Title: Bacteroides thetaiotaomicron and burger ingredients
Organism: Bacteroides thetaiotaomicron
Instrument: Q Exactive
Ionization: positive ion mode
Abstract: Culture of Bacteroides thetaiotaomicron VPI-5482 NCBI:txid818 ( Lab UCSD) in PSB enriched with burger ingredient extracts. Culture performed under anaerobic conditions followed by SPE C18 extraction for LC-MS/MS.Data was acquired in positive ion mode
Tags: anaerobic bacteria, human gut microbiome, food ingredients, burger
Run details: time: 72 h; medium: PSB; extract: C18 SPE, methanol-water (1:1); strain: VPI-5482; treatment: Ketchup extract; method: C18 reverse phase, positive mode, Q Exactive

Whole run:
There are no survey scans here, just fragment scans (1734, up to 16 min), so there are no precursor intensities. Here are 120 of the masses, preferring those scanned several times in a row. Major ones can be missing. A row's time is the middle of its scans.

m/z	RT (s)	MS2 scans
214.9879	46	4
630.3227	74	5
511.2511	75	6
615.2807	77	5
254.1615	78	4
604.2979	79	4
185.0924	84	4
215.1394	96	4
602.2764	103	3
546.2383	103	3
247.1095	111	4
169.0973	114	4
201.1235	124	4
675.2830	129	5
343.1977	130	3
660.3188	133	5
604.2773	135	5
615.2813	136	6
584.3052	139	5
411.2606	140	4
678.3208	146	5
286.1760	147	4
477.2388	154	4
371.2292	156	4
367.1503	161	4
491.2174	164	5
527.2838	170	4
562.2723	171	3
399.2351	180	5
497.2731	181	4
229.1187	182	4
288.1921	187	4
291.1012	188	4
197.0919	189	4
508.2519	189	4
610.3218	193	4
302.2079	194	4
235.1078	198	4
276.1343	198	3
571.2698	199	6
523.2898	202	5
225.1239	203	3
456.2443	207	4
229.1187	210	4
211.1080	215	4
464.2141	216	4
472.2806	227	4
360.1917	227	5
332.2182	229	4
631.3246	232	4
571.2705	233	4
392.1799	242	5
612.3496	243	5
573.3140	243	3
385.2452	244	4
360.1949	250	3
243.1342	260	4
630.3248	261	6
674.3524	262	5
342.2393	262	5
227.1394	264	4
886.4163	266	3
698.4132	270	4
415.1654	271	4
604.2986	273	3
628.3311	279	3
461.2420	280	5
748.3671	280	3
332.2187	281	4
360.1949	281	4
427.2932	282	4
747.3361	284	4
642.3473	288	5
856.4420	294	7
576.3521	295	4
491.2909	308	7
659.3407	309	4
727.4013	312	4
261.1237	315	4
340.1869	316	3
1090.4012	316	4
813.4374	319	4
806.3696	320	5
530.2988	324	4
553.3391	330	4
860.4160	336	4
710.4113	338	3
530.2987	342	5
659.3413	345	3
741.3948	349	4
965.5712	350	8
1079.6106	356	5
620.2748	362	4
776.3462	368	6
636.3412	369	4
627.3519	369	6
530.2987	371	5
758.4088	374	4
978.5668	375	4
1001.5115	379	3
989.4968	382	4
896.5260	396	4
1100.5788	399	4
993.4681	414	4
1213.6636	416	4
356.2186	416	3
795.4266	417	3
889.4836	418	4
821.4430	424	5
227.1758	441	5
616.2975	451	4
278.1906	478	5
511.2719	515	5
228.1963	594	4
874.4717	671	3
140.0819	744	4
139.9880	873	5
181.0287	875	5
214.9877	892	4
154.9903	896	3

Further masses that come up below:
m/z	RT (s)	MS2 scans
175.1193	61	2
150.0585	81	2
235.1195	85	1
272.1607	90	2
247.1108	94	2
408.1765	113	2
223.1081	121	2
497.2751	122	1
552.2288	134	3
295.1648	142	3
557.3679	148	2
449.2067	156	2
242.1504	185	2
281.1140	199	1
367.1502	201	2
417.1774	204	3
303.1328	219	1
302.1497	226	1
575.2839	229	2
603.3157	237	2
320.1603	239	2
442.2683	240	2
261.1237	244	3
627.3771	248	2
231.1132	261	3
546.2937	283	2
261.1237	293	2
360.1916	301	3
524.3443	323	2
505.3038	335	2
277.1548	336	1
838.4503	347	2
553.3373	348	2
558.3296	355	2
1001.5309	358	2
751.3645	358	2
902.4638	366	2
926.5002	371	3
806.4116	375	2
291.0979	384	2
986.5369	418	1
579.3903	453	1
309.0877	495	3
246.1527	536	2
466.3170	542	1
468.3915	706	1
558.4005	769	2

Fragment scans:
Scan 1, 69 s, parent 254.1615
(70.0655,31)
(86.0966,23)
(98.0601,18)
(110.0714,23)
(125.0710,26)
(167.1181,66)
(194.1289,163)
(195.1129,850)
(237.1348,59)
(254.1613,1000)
Tentatively Verpacamide A, NC(N)=NCCCC1NC(=O)C2CCCN2C1=O or a related isomer (C11H19N5O2, [M+H]+). Estimated probability 0.60. Class: Carboxylic acids and derivatives.
Peaks: 167.1181 C9H15N2O+ | 194.1289 C10H16N3O+ | 195.1129 C10H15N2O2+ | 237.1348 C11H17N4O2+ | 254.1613 C11H20N5O2+ precursor

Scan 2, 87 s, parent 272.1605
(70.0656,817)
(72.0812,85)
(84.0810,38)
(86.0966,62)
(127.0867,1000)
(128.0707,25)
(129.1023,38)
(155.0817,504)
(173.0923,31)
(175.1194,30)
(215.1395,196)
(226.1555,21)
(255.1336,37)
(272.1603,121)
Tentatively Gly-Pro-Val, CC(C)C(NC(=O)C1CCCN1C(=O)CN)C(=O)O or a related isomer (C12H21N3O4, [M+H]+). Estimated probability 0.68. Class: Polypeptides.
Peaks: 70.0656 C4H8N+ | 72.0812 C4H10N+ | 86.0966 C5H12N+ | 127.0867 C6H11N2O+ | 155.0817 C7H11N2O2+ | 215.1395 C10H19N2O3+ | 272.1603 C12H22N3O4+ precursor

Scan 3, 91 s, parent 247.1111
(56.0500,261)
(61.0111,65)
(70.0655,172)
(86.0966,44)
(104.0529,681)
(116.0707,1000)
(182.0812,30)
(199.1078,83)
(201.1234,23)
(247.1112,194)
Likely Methionylproline, CSCCC(N)C(=O)N1CCCC1C(=O)O or a close isomer (C10H18N2O3S, [M+H]+). Estimated probability 0.76. Class: Carboxylic acids and derivatives.
Peaks: 56.0500 C3H6N+ | 61.0111 C2H5S+ | 70.0655 C4H8N+ | 86.0966 C5H12N+ | 104.0529 C4H10NS+ | 116.0707 C5H10NO2+ | 199.1078 C9H15N2O3+ | 247.1112 C10H19N2O3S+ precursor

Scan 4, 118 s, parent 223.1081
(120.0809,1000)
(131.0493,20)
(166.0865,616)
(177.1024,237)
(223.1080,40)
[M+H]+ of Glycyl-L-phenylalanine (C11H14N2O3); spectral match. NCC(=O)NC(Cc1ccccc1)C(=O)O. Class: Carboxylic acids and derivatives.
Peaks: 120.0809 C8H10N+ phenylalanine immonium | 131.0493 C9H7O+ | 166.0865 C9H12NO2+ (piece *NC(Cc1ccccc1)C(=O)O) | 177.1024 C10H13N2O+ | 223.1080 C11H15N2O3+ precursor

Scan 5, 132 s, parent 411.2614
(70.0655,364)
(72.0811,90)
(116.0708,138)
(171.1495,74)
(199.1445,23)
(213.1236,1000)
Likely CC(C)C(N)C(=O)NC(C(=O)N1CCCC1C(=O)N1CCCC1C(=O)O)C(C)C or a close isomer (C20H34N4O5, [M+H]+). Estimated probability 0.76. Class: Polypeptides.
Peaks: 70.0655 C4H8N+ | 72.0811 C4H10N+ | 116.0708 C5H10NO2+ | 171.1495 C9H19N2O+ | 213.1236 C10H17N2O3+

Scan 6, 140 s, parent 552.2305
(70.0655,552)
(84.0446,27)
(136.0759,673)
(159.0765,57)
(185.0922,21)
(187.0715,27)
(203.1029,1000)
Tentatively CC(NC(=O)C(N)CC(=O)O)C(=O)NC(Cc1ccc(O)cc1)C(=O)N1CCCC1C(=O)NC(CO)C(=O)O or a related isomer (C24H33N5O10, [M+H]+). Estimated probability 0.52. Class: Polypeptides.
Peaks: 70.0655 C4H8N+ | 136.0759 C8H10NO+ | 159.0765 C6H11N2O3+ | 203.1029 C8H15N2O4+
Structure candidates for C24H33N5O10 [M+H]+, most likely first: CC(NC(=O)C(N)CC(=O)O)C(=O)NC(Cc1ccc(O)cc1)C(=O)N1CCCC1C(=O)NC(CO)C(=O)O: 0.24 | NCC(=O)NC(CCC(=O)O)C(=O)NC(Cc1ccc(O)cc1)C(=O)N1CCCC1C(=O)NC(CO)C(=O)O (in silico): 0.03 | not listed: 0.73

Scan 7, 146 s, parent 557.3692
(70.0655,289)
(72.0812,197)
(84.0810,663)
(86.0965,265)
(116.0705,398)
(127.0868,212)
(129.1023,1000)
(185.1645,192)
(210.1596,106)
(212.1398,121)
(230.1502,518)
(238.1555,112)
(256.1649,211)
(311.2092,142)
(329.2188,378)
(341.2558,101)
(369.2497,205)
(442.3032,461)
Tentatively CCC(C)C(NC(=O)C(NC(=O)C(CCCCN)NC(=O)C(N)C(C)O)C(C)C)C(=O)N1CCCC1C(=O)O or a related isomer (C26H48N6O7, [M+H]+). Estimated probability 0.51.
Peaks: 70.0655 C4H8N+ | 72.0812 C4H10N+ | 84.0810 C5H10N+ | 86.0965 C5H12N+ | 116.0705 C5H10NO2+ | 127.0868 C6H11N2O+ | 129.1023 C6H13N2O+ | 185.1645 C10H21N2O+ | 210.1596 C11H20N3O+ | 212.1398 C10H18N3O2+ | 230.1502 C10H20N3O3+ | 238.1555 C12H20N3O2+ | 329.2188 C15H29N4O4+ | 341.2558 C17H33N4O3+ | 369.2497 C18H33N4O4+ | 442.3032 C21H40N5O5+
Structure candidates for C26H48N6O7 [M+H]+, most likely first: CCC(C)C(NC(=O)C(NC(=O)C(CCCCN)NC(=O)C(N)C(C)O)C(C)C)C(=O)N1CCCC1C(=O)O: 0.14 | not listed: 0.86

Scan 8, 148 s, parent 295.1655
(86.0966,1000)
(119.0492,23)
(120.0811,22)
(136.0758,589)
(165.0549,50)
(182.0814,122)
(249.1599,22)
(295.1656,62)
Putatively Ile-Tyr (C15H22N2O4, [M+H]+): CCC(C)C(N)C(=O)NC(Cc1ccc(O)cc1)C(=O)O Regioisomers cannot be ruled out by MS2. Belongs to Organic acids and derivatives / Carboxylic acids and derivatives.
Peaks: 86.0966 C5H12N+ | 119.0492 C8H7O+ | 120.0811 C8H10N+ | 136.0758 C8H10NO+ | 165.0549 C9H9O3+ | 182.0814 C9H12NO3+ | 249.1599 C14H21N2O2+ | 295.1656 C15H23N2O4+ precursor

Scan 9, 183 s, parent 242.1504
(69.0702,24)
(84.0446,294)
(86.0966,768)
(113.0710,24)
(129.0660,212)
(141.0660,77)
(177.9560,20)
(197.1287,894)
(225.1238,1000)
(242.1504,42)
Tentatively CC(C)CC1NC(=O)C(CCC(N)=O)NC1=O or a related isomer (C11H19N3O3, [M+H]+). Estimated probability 0.64. Class: Carboxylic acids and derivatives.
Peaks: 84.0446 C4H6NO+ | 86.0966 C5H12N+ | 129.0660 C5H9N2O2+ | 141.0660 C6H9N2O2+ | 197.1287 C10H17N2O2+ | 225.1238 C11H17N2O3+ | 242.1504 C11H20N3O3+ precursor

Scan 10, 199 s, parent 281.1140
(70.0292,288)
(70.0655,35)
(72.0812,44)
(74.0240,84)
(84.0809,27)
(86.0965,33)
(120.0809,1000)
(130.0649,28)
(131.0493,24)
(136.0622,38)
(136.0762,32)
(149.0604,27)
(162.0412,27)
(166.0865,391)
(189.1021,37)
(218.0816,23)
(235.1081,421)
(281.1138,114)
[M+H]+ of C13H16N2O5. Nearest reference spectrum Asp-Phe, NC(CC(=O)O)C(O)=NC(Cc1ccccc1)C(=O)O; the fit is partial, so an isomer is as likely. (Organic acids and derivatives > Carboxylic acids and derivatives).
Peaks: 70.0292 C3H4NO+ | 120.0809 C8H10N+ | 130.0649 C9H8N+ | 131.0493 C9H7O+ | 149.0604 C9H9O2+ | 166.0865 C9H12NO2+ | 235.1081 C12H15N2O3+ | 281.1138 C13H17N2O5+ precursor

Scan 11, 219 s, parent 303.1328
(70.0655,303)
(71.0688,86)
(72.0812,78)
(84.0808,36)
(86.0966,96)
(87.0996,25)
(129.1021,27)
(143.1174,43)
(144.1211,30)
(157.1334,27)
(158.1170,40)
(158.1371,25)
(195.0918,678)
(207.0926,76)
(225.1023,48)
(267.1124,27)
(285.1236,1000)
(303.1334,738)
Tentatively Aspergillspin B, OCC(O)C(O)CC(O)c1nccc2c1[nH]c1ccccc12 (C16H18N2O4, [M+H]+). Estimated probability 0.66.
Peaks: 70.0655 C4H8N+ | 72.0812 C4H10N+ | 86.0966 C5H12N+ | 195.0918 C13H11N2+ | 207.0926 C14H11N2+ | 225.1023 C14H13N2O+ | 285.1236 C16H17N2O3+ | 303.1334 C16H19N2O4+ precursor
Structure candidates for C16H18N2O4 [M+H]+, most likely first: Aspergillspin B, OCC(O)C(O)CC(O)c1nccc2c1[nH]c1ccccc12: 0.66 | not listed: 0.34

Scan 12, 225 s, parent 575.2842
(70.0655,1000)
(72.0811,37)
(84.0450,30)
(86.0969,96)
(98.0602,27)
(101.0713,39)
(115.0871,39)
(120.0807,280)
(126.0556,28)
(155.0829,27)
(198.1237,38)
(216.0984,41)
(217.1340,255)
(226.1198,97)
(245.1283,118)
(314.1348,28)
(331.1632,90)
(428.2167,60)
Likely NC(=O)CCC(NC(=O)C1CCCN1C(=O)C1CCCN1C(=O)C(N)Cc1ccccc1)C(=O)NC(CO)C(=O)O or a close isomer (C27H38N6O8, [M+H]+). Estimated probability 0.73. Class: Polypeptides.
Peaks: 70.0655 C4H8N+ | 86.0969 C5H12N+ | 120.0807 C8H10N+ | 216.0984 C8H14N3O4+ | 217.1340 C13H17N2O+ | 226.1198 C10H16N3O3+ | 245.1283 C14H17N2O2+

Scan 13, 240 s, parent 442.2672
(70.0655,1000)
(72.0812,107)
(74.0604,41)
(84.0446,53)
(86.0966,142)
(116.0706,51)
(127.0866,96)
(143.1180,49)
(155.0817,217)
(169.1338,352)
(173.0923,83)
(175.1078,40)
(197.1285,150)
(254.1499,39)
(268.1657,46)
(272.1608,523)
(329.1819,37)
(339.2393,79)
Tentatively CCC(C)C(N)C(=O)N1CCCC1C(=O)NCC(=O)NC(C(=O)NCC(=O)O)C(C)C or a related isomer (C20H35N5O6, [M+H]+). Estimated probability 0.51. Class: Polypeptides.
Peaks: 70.0655 C4H8N+ | 72.0812 C4H10N+ | 74.0604 C3H8NO+ | 84.0446 C4H6NO+ | 86.0966 C5H12N+ | 116.0706 C5H10NO2+ | 127.0866 C6H11N2O+ | 143.1180 C7H15N2O+ | 155.0817 C7H11N2O2+ | 169.1338 C9H17N2O+ | 173.0923 C7H13N2O3+ | 175.1078 C7H15N2O3+ | 197.1285 C10H17N2O2+ | 268.1657 C13H22N3O3+ | 272.1608 C12H22N3O4+ | 339.2393 C17H31N4O3+

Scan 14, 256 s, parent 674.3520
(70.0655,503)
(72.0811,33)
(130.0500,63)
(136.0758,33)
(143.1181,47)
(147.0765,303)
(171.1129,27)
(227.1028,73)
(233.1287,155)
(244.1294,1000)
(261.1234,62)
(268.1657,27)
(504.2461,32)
Tentatively CC(N)C(=O)NC(C(=O)N1CCCC1C(=O)NC(Cc1ccc(O)cc1)C(=O)N1CCCC1C(=O)NC(CCC(N)=O)C(=O)O)C(C)C or a related isomer (C32H47N7O9, [M+H]+). Estimated probability 0.52. Class: Carboxylic acids and derivatives.
Peaks: 70.0655 C4H8N+ | 130.0500 C5H8NO3+ | 143.1181 C7H15N2O+ | 147.0765 C5H11N2O3+ | 227.1028 C10H15N2O4+ | 233.1287 C13H17N2O2+ | 244.1294 C10H18N3O4+ | 261.1234 C14H17N2O3+
Structure candidates for C32H47N7O9 [M+H]+, most likely first: CC(N)C(=O)NC(C(=O)N1CCCC1C(=O)NC(Cc1ccc(O)cc1)C(=O)N1CCCC1C(=O)NC(CCC(N)=O)C(=O)O)C(C)C: 0.38 | not listed: 0.62

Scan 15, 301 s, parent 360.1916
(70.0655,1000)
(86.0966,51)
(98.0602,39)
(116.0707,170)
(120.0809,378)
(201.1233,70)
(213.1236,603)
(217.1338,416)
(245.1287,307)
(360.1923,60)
Likely Phe-Pro-Pro, NC(Cc1ccccc1)C(=O)N1CCCC1C(=O)N1CCCC1C(=O)O or a close isomer (C19H25N3O4, [M+H]+). Estimated probability 0.74. Class: Polypeptides.
Peaks: 70.0655 C4H8N+ | 86.0966 C5H12N+ | 116.0707 C5H10NO2+ | 120.0809 C8H10N+ | 201.1233 C9H17N2O3+ | 213.1236 C10H17N2O3+ | 217.1338 C13H17N2O+ | 245.1287 C14H17N2O2+ | 360.1923 C19H26N3O4+ precursor

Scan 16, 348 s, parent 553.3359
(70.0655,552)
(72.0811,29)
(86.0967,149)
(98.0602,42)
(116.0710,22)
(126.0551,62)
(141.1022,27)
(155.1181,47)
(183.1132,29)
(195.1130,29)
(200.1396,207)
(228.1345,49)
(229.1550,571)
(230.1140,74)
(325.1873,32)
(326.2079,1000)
Tentatively CCC(C)C(NC(=O)C(N)CC(N)=O)C(=O)N1CCCC1C(=O)N1CCCC1C(=O)NC(CC(C)C)C(=O)O or a related isomer (C26H44N6O7, [M+H]+). Estimated probability 0.52. Class: Polypeptides. A better scan would help confirm this.
Peaks: 70.0655 C4H8N+ | 86.0967 C5H12N+ | 98.0602 C5H8NO+ | 126.0551 C6H8NO2+ | 155.1181 C8H15N2O+ | 200.1396 C9H18N3O2+ | 228.1345 C10H18N3O3+ | 229.1550 C11H21N2O3+ | 230.1140 C9H16N3O4+ | 326.2079 C16H28N3O4+

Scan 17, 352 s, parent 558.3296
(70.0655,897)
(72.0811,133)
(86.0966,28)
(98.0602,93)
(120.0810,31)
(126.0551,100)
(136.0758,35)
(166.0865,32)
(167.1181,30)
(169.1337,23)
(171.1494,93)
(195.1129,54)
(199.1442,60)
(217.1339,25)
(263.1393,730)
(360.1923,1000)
Likely CC(C)C(N)C(=O)NC(C(=O)N1CCCC1C(=O)N1CCCC1C(=O)NC(Cc1ccccc1)C(=O)O)C(C)C or a close isomer (C29H43N5O6, [M+H]+). Estimated probability 0.78. Class: Polypeptides.
Peaks: 70.0655 C4H8N+ | 72.0811 C4H10N+ | 98.0602 C5H8NO+ | 126.0551 C6H8NO2+ | 171.1494 C9H19N2O+ | 195.1129 C10H15N2O2+ | 199.1442 C10H19N2O2+ | 263.1393 C14H19N2O3+ | 360.1923 C19H26N3O4+

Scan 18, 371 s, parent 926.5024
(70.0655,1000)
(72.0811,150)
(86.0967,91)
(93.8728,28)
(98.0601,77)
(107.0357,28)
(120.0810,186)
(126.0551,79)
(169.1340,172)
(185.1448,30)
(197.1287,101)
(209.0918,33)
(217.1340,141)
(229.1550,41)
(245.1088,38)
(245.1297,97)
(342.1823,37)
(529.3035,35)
Tentatively CCC(C)C(NC(=O)C(Cc1ccccc1)NC(=O)C1CCCN1C(=O)C1CCCN1C(=O)C(N)C(C)C)C(=O)NC(CCC(N)=O)C(=O)N1CCCC1C(=O)NC(CCC(=O)O)C(=O)O or a related isomer (C45H67N9O12, [M+H]+). Estimated probability 0.52.
Peaks: 70.0655 C4H8N+ | 72.0811 C4H10N+ | 86.0967 C5H12N+ | 98.0601 C5H8NO+ | 120.0810 C8H10N+ | 126.0551 C6H8NO2+ | 169.1340 C9H17N2O+ | 197.1287 C10H17N2O2+ | 217.1340 C13H17N2O+ | 229.1550 C11H21N2O3+ | 245.1297 C14H17N2O2+
Structure candidates for C45H67N9O12 [M+H]+, most likely first: CCC(C)C(NC(=O)C(Cc1ccccc1)NC(=O)C1CCCN1C(=O)C1CCCN1C(=O)C(N)C(C)C)C(=O)NC(CCC(N)=O)C(=O)N1CCCC1C(=O)NC(CCC(=O)O)C(=O)O: 0.15 | CC(C)CC(NC(=O)C(Cc1ccccc1)NC(=O)C1CCCN1C(=O)C1CCCN1C(=O)C(N)C(C)C)C(=O)NC(CCC(N)=O)C(=O)N1CCCC1C(=O)NC(CCC(=O)O)C(=O)O (in silico): 0.04 | not listed: 0.81

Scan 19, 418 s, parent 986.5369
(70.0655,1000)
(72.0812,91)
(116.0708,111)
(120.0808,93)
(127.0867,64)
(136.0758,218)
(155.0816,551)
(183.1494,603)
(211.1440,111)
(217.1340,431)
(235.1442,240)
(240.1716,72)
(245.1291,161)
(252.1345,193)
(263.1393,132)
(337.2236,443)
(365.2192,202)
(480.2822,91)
Tentatively CCC(C)C(NC(=O)C1CCCN1C(=O)CNC(=O)C1CCCN1C(=O)C(Cc1ccccc1)NC(=O)C1CCCN1C(=O)C(Cc1ccc(O)cc1)NC(=O)C(N)C(C)C)C(=O)N1CCCC1C(=O)O or a related isomer (C51H71N9O11, [M+H]+). Estimated probability 0.52.
Peaks: 70.0655 C4H8N+ | 72.0812 C4H10N+ | 116.0708 C5H10NO2+ | 120.0808 C8H10N+ | 127.0867 C6H11N2O+ | 136.0758 C8H10NO+ | 155.0816 C7H11N2O2+ | 183.1494 C10H19N2O+ | 211.1440 C11H19N2O2+ | 217.1340 C13H17N2O+ | 235.1442 C13H19N2O2+ | 240.1716 C12H22N3O2+ | 245.1291 C14H17N2O2+ | 252.1345 C12H18N3O3+ | 263.1393 C14H19N2O3+
Structure candidates for C51H71N9O11 [M+H]+, most likely first: CCC(C)C(NC(=O)C1CCCN1C(=O)CNC(=O)C1CCCN1C(=O)C(Cc1ccccc1)NC(=O)C1CCCN1C(=O)C(Cc1ccc(O)cc1)NC(=O)C(N)C(C)C)C(=O)N1CCCC1C(=O)O: 0.35 | not listed: 0.65

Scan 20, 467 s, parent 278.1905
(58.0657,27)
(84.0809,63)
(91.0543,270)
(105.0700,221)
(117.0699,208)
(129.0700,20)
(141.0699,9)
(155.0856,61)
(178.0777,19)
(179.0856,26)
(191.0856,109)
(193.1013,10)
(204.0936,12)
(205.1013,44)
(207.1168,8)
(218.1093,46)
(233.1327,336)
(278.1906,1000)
C20H23N, seen as [M+H]+. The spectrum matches Amitriptyline, c12ccccc1C(=CCCN(C)C)c1ccccc1CC2 (MSI level 2). (Benzenoids > Dibenzocycloheptenes).
Peaks: 58.0657 C3H8N+ dimethyliminium | 84.0809 C5H10N+ | 91.0543 C7H7+ benzyl/tropylium | 105.0700 C8H9+ | 117.0699 C9H9+ | 129.0700 C10H9+ | 141.0699 C11H9+ | 155.0856 C12H11+ | 179.0856 C14H11+ | 191.0856 C15H11+ | 193.1013 C15H13+ | 205.1013 C16H13+ (piece *C=C1c2ccccc2CCc2ccccc21) | 207.1168 C16H15+ (piece *C=C1c2ccccc2CCc2ccccc21) | 218.1093 C17H14+• | 233.1327 C18H17+ | 278.1906 C20H24N+ precursor

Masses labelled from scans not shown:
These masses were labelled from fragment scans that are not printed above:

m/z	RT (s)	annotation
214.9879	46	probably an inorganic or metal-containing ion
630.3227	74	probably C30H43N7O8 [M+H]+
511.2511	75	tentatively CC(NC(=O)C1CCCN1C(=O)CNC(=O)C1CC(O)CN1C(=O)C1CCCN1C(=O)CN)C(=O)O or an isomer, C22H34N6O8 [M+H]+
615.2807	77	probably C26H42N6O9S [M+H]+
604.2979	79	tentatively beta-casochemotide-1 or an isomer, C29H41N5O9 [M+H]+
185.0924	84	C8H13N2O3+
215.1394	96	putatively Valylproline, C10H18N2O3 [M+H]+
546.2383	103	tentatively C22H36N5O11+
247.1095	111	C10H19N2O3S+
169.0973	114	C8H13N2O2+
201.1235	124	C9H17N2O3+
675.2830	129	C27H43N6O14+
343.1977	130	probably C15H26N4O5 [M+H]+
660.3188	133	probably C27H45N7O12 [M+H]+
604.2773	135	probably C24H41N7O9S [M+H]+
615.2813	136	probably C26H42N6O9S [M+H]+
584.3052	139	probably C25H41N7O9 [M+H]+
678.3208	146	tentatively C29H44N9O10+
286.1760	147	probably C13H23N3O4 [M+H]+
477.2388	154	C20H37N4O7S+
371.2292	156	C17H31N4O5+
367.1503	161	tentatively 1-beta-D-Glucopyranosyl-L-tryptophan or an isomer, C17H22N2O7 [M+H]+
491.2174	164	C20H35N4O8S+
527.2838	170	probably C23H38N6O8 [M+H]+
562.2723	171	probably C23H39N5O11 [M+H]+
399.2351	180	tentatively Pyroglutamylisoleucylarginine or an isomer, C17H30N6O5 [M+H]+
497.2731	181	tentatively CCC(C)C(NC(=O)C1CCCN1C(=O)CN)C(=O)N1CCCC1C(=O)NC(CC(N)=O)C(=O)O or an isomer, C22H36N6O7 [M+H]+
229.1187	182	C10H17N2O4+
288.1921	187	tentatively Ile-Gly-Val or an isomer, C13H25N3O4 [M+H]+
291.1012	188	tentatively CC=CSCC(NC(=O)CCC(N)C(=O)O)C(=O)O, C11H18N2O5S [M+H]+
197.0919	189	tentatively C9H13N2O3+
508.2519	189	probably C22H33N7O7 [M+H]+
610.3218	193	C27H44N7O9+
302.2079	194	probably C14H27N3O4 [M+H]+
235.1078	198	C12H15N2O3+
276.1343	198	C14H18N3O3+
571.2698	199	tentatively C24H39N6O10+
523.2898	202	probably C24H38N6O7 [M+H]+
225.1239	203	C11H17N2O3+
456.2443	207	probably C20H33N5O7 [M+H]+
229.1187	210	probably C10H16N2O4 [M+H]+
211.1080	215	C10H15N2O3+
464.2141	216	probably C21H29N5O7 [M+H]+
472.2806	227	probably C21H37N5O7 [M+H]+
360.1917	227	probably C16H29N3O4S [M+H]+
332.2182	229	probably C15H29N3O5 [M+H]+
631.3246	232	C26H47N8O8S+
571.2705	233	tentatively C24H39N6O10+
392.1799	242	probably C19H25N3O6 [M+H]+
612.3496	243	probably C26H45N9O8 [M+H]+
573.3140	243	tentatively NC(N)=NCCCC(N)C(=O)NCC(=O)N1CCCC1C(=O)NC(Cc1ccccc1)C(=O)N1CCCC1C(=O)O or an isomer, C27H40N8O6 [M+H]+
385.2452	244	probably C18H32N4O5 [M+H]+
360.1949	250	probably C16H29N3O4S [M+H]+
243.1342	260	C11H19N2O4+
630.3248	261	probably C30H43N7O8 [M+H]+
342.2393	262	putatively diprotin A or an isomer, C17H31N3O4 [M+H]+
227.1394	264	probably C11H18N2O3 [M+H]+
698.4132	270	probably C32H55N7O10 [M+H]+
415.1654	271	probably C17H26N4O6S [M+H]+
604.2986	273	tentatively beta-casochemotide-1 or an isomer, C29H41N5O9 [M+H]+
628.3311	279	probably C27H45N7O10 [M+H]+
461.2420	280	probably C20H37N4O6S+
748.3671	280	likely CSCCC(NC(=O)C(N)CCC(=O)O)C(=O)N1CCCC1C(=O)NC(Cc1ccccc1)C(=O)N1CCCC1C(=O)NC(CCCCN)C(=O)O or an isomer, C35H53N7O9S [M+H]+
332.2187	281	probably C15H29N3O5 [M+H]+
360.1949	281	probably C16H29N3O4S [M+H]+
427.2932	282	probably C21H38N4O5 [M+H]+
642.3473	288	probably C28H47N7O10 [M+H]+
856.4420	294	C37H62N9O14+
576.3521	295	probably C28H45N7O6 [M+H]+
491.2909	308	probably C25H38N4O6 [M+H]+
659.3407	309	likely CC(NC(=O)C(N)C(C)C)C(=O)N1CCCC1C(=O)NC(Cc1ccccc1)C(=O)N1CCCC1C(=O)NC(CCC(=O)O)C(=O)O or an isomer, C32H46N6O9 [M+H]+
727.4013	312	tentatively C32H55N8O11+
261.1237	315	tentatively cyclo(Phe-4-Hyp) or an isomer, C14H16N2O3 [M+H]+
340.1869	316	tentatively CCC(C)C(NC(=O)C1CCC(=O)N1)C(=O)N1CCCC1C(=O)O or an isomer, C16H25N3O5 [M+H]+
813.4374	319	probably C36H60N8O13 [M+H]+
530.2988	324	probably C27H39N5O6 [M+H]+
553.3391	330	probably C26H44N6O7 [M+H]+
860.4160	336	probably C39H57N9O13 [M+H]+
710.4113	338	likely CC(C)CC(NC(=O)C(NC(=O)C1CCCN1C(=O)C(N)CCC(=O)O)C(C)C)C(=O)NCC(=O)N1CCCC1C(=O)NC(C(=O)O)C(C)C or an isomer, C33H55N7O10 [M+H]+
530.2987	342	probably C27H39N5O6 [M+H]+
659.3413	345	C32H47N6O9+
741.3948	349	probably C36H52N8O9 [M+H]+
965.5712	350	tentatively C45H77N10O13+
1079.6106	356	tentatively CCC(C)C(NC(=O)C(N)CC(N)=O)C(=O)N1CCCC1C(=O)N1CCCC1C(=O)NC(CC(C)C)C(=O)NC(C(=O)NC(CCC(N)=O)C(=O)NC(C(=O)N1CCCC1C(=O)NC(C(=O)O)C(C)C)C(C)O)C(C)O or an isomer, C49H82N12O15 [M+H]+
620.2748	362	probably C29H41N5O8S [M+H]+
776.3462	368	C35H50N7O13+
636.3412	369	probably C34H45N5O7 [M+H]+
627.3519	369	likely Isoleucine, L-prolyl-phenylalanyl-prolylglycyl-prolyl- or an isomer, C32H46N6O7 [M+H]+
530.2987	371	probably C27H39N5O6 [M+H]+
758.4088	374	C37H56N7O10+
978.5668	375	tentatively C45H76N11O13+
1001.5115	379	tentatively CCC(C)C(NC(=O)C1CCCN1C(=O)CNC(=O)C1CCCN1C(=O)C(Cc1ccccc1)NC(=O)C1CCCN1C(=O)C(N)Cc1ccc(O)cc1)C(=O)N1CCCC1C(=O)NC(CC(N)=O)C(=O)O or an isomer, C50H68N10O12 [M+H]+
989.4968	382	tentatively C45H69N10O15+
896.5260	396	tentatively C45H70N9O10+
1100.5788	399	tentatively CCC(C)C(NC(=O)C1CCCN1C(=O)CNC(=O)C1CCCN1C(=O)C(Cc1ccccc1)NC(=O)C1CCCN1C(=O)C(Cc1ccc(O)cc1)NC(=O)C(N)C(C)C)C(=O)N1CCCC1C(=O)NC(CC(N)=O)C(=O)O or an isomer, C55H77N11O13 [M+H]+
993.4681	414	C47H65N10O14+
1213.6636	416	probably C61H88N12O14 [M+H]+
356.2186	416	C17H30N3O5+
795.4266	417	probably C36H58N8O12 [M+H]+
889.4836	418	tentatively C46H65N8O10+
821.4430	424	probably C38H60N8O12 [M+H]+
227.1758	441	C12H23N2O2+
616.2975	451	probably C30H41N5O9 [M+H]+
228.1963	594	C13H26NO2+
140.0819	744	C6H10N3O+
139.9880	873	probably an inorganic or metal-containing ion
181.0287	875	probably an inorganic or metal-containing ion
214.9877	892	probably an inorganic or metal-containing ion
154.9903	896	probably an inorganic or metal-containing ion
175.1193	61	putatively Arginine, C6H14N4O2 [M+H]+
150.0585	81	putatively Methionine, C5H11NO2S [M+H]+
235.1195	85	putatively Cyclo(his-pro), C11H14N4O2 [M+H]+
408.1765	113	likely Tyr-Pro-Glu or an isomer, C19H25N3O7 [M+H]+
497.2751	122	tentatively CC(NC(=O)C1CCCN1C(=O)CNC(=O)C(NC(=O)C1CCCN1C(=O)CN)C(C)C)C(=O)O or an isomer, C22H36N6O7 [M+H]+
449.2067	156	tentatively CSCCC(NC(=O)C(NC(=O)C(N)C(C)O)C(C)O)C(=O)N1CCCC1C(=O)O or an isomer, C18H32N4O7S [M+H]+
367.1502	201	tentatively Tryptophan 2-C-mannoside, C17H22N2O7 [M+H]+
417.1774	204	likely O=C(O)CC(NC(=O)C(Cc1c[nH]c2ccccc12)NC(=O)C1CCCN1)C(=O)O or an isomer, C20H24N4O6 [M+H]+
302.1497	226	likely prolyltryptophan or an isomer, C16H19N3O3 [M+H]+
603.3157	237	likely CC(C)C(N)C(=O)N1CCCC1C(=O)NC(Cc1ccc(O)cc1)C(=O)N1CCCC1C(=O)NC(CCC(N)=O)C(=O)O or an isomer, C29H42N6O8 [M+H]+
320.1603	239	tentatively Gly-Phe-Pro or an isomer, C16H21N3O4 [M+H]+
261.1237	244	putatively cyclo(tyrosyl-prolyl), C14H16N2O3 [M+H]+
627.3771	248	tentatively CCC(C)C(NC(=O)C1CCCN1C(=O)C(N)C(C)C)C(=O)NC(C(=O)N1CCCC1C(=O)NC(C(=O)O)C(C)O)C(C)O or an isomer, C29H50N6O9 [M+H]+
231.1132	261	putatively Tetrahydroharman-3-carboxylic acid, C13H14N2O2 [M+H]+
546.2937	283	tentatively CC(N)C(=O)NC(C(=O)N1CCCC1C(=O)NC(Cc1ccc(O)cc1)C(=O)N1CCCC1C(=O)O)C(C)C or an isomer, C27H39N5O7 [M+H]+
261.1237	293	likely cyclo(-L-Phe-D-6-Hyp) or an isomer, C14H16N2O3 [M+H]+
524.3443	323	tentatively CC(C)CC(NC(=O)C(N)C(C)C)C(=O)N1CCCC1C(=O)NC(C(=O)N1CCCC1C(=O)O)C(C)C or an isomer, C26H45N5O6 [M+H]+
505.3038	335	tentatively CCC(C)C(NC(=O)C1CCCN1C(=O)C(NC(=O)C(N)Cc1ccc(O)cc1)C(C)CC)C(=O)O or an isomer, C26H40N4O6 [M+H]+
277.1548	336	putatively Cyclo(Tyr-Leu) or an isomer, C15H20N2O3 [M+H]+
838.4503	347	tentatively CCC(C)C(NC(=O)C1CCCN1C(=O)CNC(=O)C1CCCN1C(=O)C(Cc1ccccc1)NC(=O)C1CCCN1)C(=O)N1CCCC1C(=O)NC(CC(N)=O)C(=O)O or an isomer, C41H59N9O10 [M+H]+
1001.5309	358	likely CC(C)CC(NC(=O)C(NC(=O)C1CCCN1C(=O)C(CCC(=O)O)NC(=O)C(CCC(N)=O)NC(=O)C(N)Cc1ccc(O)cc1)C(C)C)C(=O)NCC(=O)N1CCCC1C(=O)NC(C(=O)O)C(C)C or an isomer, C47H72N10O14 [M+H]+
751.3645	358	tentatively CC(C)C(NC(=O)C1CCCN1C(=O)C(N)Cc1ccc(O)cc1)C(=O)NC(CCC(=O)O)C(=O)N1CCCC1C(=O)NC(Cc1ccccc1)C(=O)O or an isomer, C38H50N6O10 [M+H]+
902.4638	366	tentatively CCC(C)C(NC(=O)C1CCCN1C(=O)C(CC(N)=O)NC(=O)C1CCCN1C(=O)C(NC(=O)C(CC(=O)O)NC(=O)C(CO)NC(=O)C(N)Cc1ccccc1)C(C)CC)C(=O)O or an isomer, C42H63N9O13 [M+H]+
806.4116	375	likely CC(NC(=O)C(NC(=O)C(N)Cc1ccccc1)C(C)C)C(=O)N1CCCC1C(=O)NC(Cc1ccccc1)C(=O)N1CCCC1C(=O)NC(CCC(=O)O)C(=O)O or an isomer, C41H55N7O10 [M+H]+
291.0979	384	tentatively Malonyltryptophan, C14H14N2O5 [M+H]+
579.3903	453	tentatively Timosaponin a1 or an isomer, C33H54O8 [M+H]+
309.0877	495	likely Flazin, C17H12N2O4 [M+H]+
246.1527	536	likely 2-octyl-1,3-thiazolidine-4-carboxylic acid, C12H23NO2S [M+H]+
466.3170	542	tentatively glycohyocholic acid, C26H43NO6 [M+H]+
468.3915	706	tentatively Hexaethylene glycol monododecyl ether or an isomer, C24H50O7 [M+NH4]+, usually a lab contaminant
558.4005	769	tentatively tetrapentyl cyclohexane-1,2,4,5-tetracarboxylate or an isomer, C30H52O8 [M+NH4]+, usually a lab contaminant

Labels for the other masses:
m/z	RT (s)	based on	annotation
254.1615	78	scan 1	tentatively Verpacamide A or an isomer, C11H19N5O2 [M+H]+
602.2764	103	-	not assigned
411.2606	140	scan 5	likely CC(C)C(N)C(=O)NC(C(=O)N1CCCC1C(=O)N1CCCC1C(=O)O)C(C)C or an isomer, C20H34N4O5 [M+H]+
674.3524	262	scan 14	tentatively CC(N)C(=O)NC(C(=O)N1CCCC1C(=O)NC(Cc1ccc(O)cc1)C(=O)N1CCCC1C(=O)NC(CCC(N)=O)C(=O)O)C(C)C or an isomer, C32H47N7O9 [M+H]+
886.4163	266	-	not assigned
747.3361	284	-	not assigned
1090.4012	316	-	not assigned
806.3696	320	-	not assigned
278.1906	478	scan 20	putatively Amitriptyline, C20H23N [M+H]+
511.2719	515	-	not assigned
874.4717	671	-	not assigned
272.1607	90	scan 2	tentatively Gly-Pro-Val or an isomer, C12H21N3O4 [M+H]+
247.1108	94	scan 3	likely Methionylproline or an isomer, C10H18N2O3S [M+H]+
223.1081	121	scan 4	putatively Glycyl-L-phenylalanine, C11H14N2O3 [M+H]+
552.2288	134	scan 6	tentatively CC(NC(=O)C(N)CC(=O)O)C(=O)NC(Cc1ccc(O)cc1)C(=O)N1CCCC1C(=O)NC(CO)C(=O)O or an isomer, C24H33N5O10 [M+H]+
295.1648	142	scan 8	putatively Ile-Tyr or an isomer, C15H22N2O4 [M+H]+
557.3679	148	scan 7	tentatively CCC(C)C(NC(=O)C(NC(=O)C(CCCCN)NC(=O)C(N)C(C)O)C(C)C)C(=O)N1CCCC1C(=O)O or an isomer, C26H48N6O7 [M+H]+
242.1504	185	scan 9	tentatively CC(C)CC1NC(=O)C(CCC(N)=O)NC1=O or an isomer, C11H19N3O3 [M+H]+
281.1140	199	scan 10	tentatively Asp-Phe or an isomer, C13H16N2O5 [M+H]+
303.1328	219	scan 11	tentatively Aspergillspin B, C16H18N2O4 [M+H]+
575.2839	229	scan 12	likely NC(=O)CCC(NC(=O)C1CCCN1C(=O)C1CCCN1C(=O)C(N)Cc1ccccc1)C(=O)NC(CO)C(=O)O or an isomer, C27H38N6O8 [M+H]+
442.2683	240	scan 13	tentatively CCC(C)C(N)C(=O)N1CCCC1C(=O)NCC(=O)NC(C(=O)NCC(=O)O)C(C)C or an isomer, C20H35N5O6 [M+H]+
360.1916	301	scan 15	likely Phe-Pro-Pro or an isomer, C19H25N3O4 [M+H]+
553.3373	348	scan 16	tentatively CCC(C)C(NC(=O)C(N)CC(N)=O)C(=O)N1CCCC1C(=O)N1CCCC1C(=O)NC(CC(C)C)C(=O)O or an isomer, C26H44N6O7 [M+H]+
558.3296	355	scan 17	likely CC(C)C(N)C(=O)NC(C(=O)N1CCCC1C(=O)N1CCCC1C(=O)NC(Cc1ccccc1)C(=O)O)C(C)C or an isomer, C29H43N5O6 [M+H]+
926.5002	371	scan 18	tentatively CCC(C)C(NC(=O)C(Cc1ccccc1)NC(=O)C1CCCN1C(=O)C1CCCN1C(=O)C(N)C(C)C)C(=O)NC(CCC(N)=O)C(=O)N1CCCC1C(=O)NC(CCC(=O)O)C(=O)O or an isomer, C45H67N9O12 [M+H]+
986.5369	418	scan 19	tentatively CCC(C)C(NC(=O)C1CCCN1C(=O)CNC(=O)C1CCCN1C(=O)C(Cc1ccccc1)NC(=O)C1CCCN1C(=O)C(Cc1ccc(O)cc1)NC(=O)C(N)C(C)C)C(=O)N1CCCC1C(=O)O or an isomer, C51H71N9O11 [M+H]+

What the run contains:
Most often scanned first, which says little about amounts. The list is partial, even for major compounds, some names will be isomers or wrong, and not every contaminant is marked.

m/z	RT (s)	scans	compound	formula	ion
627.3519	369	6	likely Isoleucine, L-prolyl-phenylalanyl-prolylglycyl-prolyl- or an isomer	C32H46N6O7	[M+H]+
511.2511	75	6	tentatively CC(NC(=O)C1CCCN1C(=O)CNC(=O)C1CC(O)CN1C(=O)C1CCCN1C(=O)CN)C(=O)O or an isomer	C22H34N6O8	[M+H]+
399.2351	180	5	tentatively Pyroglutamylisoleucylarginine or an isomer	C17H30N6O5	[M+H]+
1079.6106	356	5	tentatively CCC(C)C(NC(=O)C(N)CC(N)=O)C(=O)N1CCCC1C(=O)N1CCCC1C(=O)NC(CC(C)C)C(=O)NC(C(=O)NC(CCC(N)=O)C(=O)NC(C(=O)N1CCCC1C(=O)NC(C(=O)O)C(C)C)C(C)O)C(C)O or an isomer	C49H82N12O15	[M+H]+
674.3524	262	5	tentatively CC(N)C(=O)NC(C(=O)N1CCCC1C(=O)NC(Cc1ccc(O)cc1)C(=O)N1CCCC1C(=O)NC(CCC(N)=O)C(=O)O)C(C)C or an isomer	C32H47N7O9	[M+H]+
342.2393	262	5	putatively diprotin A or an isomer	C17H31N3O4	[M+H]+
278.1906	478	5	putatively Amitriptyline	C20H23N	[M+H]+
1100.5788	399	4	tentatively CCC(C)C(NC(=O)C1CCCN1C(=O)CNC(=O)C1CCCN1C(=O)C(Cc1ccccc1)NC(=O)C1CCCN1C(=O)C(Cc1ccc(O)cc1)NC(=O)C(N)C(C)C)C(=O)N1CCCC1C(=O)NC(CC(N)=O)C(=O)O or an isomer	C55H77N11O13	[M+H]+
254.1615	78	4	tentatively Verpacamide A or an isomer	C11H19N5O2	[M+H]+
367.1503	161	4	tentatively 1-beta-D-Glucopyranosyl-L-tryptophan or an isomer	C17H22N2O7	[M+H]+
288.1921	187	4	tentatively Ile-Gly-Val or an isomer	C13H25N3O4	[M+H]+
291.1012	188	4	tentatively CC=CSCC(NC(=O)CCC(N)C(=O)O)C(=O)O	C11H18N2O5S	[M+H]+
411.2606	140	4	likely CC(C)C(N)C(=O)NC(C(=O)N1CCCC1C(=O)N1CCCC1C(=O)O)C(C)C or an isomer	C20H34N4O5	[M+H]+
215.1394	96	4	putatively Valylproline	C10H18N2O3	[M+H]+
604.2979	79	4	tentatively beta-casochemotide-1 or an isomer	C29H41N5O9	[M+H]+
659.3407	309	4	likely CC(NC(=O)C(N)C(C)C)C(=O)N1CCCC1C(=O)NC(Cc1ccccc1)C(=O)N1CCCC1C(=O)NC(CCC(=O)O)C(=O)O or an isomer	C32H46N6O9	[M+H]+
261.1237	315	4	tentatively cyclo(Phe-4-Hyp) or an isomer	C14H16N2O3	[M+H]+
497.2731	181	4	tentatively CCC(C)C(NC(=O)C1CCCN1C(=O)CN)C(=O)N1CCCC1C(=O)NC(CC(N)=O)C(=O)O or an isomer	C22H36N6O7	[M+H]+
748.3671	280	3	likely CSCCC(NC(=O)C(N)CCC(=O)O)C(=O)N1CCCC1C(=O)NC(Cc1ccccc1)C(=O)N1CCCC1C(=O)NC(CCCCN)C(=O)O or an isomer	C35H53N7O9S	[M+H]+
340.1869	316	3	tentatively CCC(C)C(NC(=O)C1CCC(=O)N1)C(=O)N1CCCC1C(=O)O or an isomer	C16H25N3O5	[M+H]+
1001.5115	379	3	tentatively CCC(C)C(NC(=O)C1CCCN1C(=O)CNC(=O)C1CCCN1C(=O)C(Cc1ccccc1)NC(=O)C1CCCN1C(=O)C(N)Cc1ccc(O)cc1)C(=O)N1CCCC1C(=O)NC(CC(N)=O)C(=O)O or an isomer	C50H68N10O12	[M+H]+
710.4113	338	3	likely CC(C)CC(NC(=O)C(NC(=O)C1CCCN1C(=O)C(N)CCC(=O)O)C(C)C)C(=O)NCC(=O)N1CCCC1C(=O)NC(C(=O)O)C(C)C or an isomer	C33H55N7O10	[M+H]+
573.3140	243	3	tentatively NC(N)=NCCCC(N)C(=O)NCC(=O)N1CCCC1C(=O)NC(Cc1ccccc1)C(=O)N1CCCC1C(=O)O or an isomer	C27H40N8O6	[M+H]+
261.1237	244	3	putatively cyclo(tyrosyl-prolyl)	C14H16N2O3	[M+H]+
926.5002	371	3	tentatively CCC(C)C(NC(=O)C(Cc1ccccc1)NC(=O)C1CCCN1C(=O)C1CCCN1C(=O)C(N)C(C)C)C(=O)NC(CCC(N)=O)C(=O)N1CCCC1C(=O)NC(CCC(=O)O)C(=O)O or an isomer	C45H67N9O12	[M+H]+
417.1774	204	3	likely O=C(O)CC(NC(=O)C(Cc1c[nH]c2ccccc12)NC(=O)C1CCCN1)C(=O)O or an isomer	C20H24N4O6	[M+H]+
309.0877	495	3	likely Flazin	C17H12N2O4	[M+H]+
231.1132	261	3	putatively Tetrahydroharman-3-carboxylic acid	C13H14N2O2	[M+H]+
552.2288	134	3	tentatively CC(NC(=O)C(N)CC(=O)O)C(=O)NC(Cc1ccc(O)cc1)C(=O)N1CCCC1C(=O)NC(CO)C(=O)O or an isomer	C24H33N5O10	[M+H]+
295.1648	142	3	putatively Ile-Tyr or an isomer	C15H22N2O4	[M+H]+
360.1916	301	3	likely Phe-Pro-Pro or an isomer	C19H25N3O4	[M+H]+
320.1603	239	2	tentatively Gly-Phe-Pro or an isomer	C16H21N3O4	[M+H]+
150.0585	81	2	putatively Methionine	C5H11NO2S	[M+H]+
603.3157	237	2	likely CC(C)C(N)C(=O)N1CCCC1C(=O)NC(Cc1ccc(O)cc1)C(=O)N1CCCC1C(=O)NC(CCC(N)=O)C(=O)O or an isomer	C29H42N6O8	[M+H]+
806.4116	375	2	likely CC(NC(=O)C(NC(=O)C(N)Cc1ccccc1)C(C)C)C(=O)N1CCCC1C(=O)NC(Cc1ccccc1)C(=O)N1CCCC1C(=O)NC(CCC(=O)O)C(=O)O or an isomer	C41H55N7O10	[M+H]+
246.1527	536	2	likely 2-octyl-1,3-thiazolidine-4-carboxylic acid	C12H23NO2S	[M+H]+
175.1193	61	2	putatively Arginine	C6H14N4O2	[M+H]+
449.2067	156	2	tentatively CSCCC(NC(=O)C(NC(=O)C(N)C(C)O)C(C)O)C(=O)N1CCCC1C(=O)O or an isomer	C18H32N4O7S	[M+H]+
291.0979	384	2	tentatively Malonyltryptophan	C14H14N2O5	[M+H]+
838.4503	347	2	tentatively CCC(C)C(NC(=O)C1CCCN1C(=O)CNC(=O)C1CCCN1C(=O)C(Cc1ccccc1)NC(=O)C1CCCN1)C(=O)N1CCCC1C(=O)NC(CC(N)=O)C(=O)O or an isomer	C41H59N9O10	[M+H]+
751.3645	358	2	tentatively CC(C)C(NC(=O)C1CCCN1C(=O)C(N)Cc1ccc(O)cc1)C(=O)NC(CCC(=O)O)C(=O)N1CCCC1C(=O)NC(Cc1ccccc1)C(=O)O or an isomer	C38H50N6O10	[M+H]+
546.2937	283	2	tentatively CC(N)C(=O)NC(C(=O)N1CCCC1C(=O)NC(Cc1ccc(O)cc1)C(=O)N1CCCC1C(=O)O)C(C)C or an isomer	C27H39N5O7	[M+H]+
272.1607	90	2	tentatively Gly-Pro-Val or an isomer	C12H21N3O4	[M+H]+
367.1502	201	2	tentatively Tryptophan 2-C-mannoside	C17H22N2O7	[M+H]+
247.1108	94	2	likely Methionylproline or an isomer	C10H18N2O3S	[M+H]+
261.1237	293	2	likely cyclo(-L-Phe-D-6-Hyp) or an isomer	C14H16N2O3	[M+H]+
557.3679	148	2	tentatively CCC(C)C(NC(=O)C(NC(=O)C(CCCCN)NC(=O)C(N)C(C)O)C(C)C)C(=O)N1CCCC1C(=O)O or an isomer	C26H48N6O7	[M+H]+
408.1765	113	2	likely Tyr-Pro-Glu or an isomer	C19H25N3O7	[M+H]+
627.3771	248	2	tentatively CCC(C)C(NC(=O)C1CCCN1C(=O)C(N)C(C)C)C(=O)NC(C(=O)N1CCCC1C(=O)NC(C(=O)O)C(C)O)C(C)O or an isomer	C29H50N6O9	[M+H]+
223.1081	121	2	putatively Glycyl-L-phenylalanine	C11H14N2O3	[M+H]+
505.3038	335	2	tentatively CCC(C)C(NC(=O)C1CCCN1C(=O)C(NC(=O)C(N)Cc1ccc(O)cc1)C(C)CC)C(=O)O or an isomer	C26H40N4O6	[M+H]+
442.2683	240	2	tentatively CCC(C)C(N)C(=O)N1CCCC1C(=O)NCC(=O)NC(C(=O)NCC(=O)O)C(C)C or an isomer	C20H35N5O6	[M+H]+
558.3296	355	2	likely CC(C)C(N)C(=O)NC(C(=O)N1CCCC1C(=O)N1CCCC1C(=O)NC(Cc1ccccc1)C(=O)O)C(C)C or an isomer	C29H43N5O6	[M+H]+
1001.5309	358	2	likely CC(C)CC(NC(=O)C(NC(=O)C1CCCN1C(=O)C(CCC(=O)O)NC(=O)C(CCC(N)=O)NC(=O)C(N)Cc1ccc(O)cc1)C(C)C)C(=O)NCC(=O)N1CCCC1C(=O)NC(C(=O)O)C(C)C or an isomer	C47H72N10O14	[M+H]+
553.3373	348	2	tentatively CCC(C)C(NC(=O)C(N)CC(N)=O)C(=O)N1CCCC1C(=O)N1CCCC1C(=O)NC(CC(C)C)C(=O)O or an isomer	C26H44N6O7	[M+H]+
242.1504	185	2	tentatively CC(C)CC1NC(=O)C(CCC(N)=O)NC1=O or an isomer	C11H19N3O3	[M+H]+
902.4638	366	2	tentatively CCC(C)C(NC(=O)C1CCCN1C(=O)C(CC(N)=O)NC(=O)C1CCCN1C(=O)C(NC(=O)C(CC(=O)O)NC(=O)C(CO)NC(=O)C(N)Cc1ccccc1)C(C)CC)C(=O)O or an isomer	C42H63N9O13	[M+H]+
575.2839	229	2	likely NC(=O)CCC(NC(=O)C1CCCN1C(=O)C1CCCN1C(=O)C(N)Cc1ccccc1)C(=O)NC(CO)C(=O)O or an isomer	C27H38N6O8	[M+H]+
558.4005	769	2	tentatively tetrapentyl cyclohexane-1,2,4,5-tetracarboxylate or an isomer, usually a lab contaminant	C30H52O8	[M+NH4]+
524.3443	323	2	tentatively CC(C)CC(NC(=O)C(N)C(C)C)C(=O)N1CCCC1C(=O)NC(C(=O)N1CCCC1C(=O)O)C(C)C or an isomer	C26H45N5O6	[M+H]+
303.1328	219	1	tentatively Aspergillspin B	C16H18N2O4	[M+H]+
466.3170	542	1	tentatively glycohyocholic acid	C26H43NO6	[M+H]+
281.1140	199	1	tentatively Asp-Phe or an isomer	C13H16N2O5	[M+H]+
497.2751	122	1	tentatively CC(NC(=O)C1CCCN1C(=O)CNC(=O)C(NC(=O)C1CCCN1C(=O)CN)C(C)C)C(=O)O or an isomer	C22H36N6O7	[M+H]+
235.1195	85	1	putatively Cyclo(his-pro)	C11H14N4O2	[M+H]+
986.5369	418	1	tentatively CCC(C)C(NC(=O)C1CCCN1C(=O)CNC(=O)C1CCCN1C(=O)C(Cc1ccccc1)NC(=O)C1CCCN1C(=O)C(Cc1ccc(O)cc1)NC(=O)C(N)C(C)C)C(=O)N1CCCC1C(=O)O or an isomer	C51H71N9O11	[M+H]+
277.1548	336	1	putatively Cyclo(Tyr-Leu) or an isomer	C15H20N2O3	[M+H]+
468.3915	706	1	tentatively Hexaethylene glycol monododecyl ether or an isomer, usually a lab contaminant	C24H50O7	[M+NH4]+
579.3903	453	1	tentatively Timosaponin a1 or an isomer	C33H54O8	[M+H]+
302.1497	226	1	likely prolyltryptophan or an isomer	C16H19N3O3	[M+H]+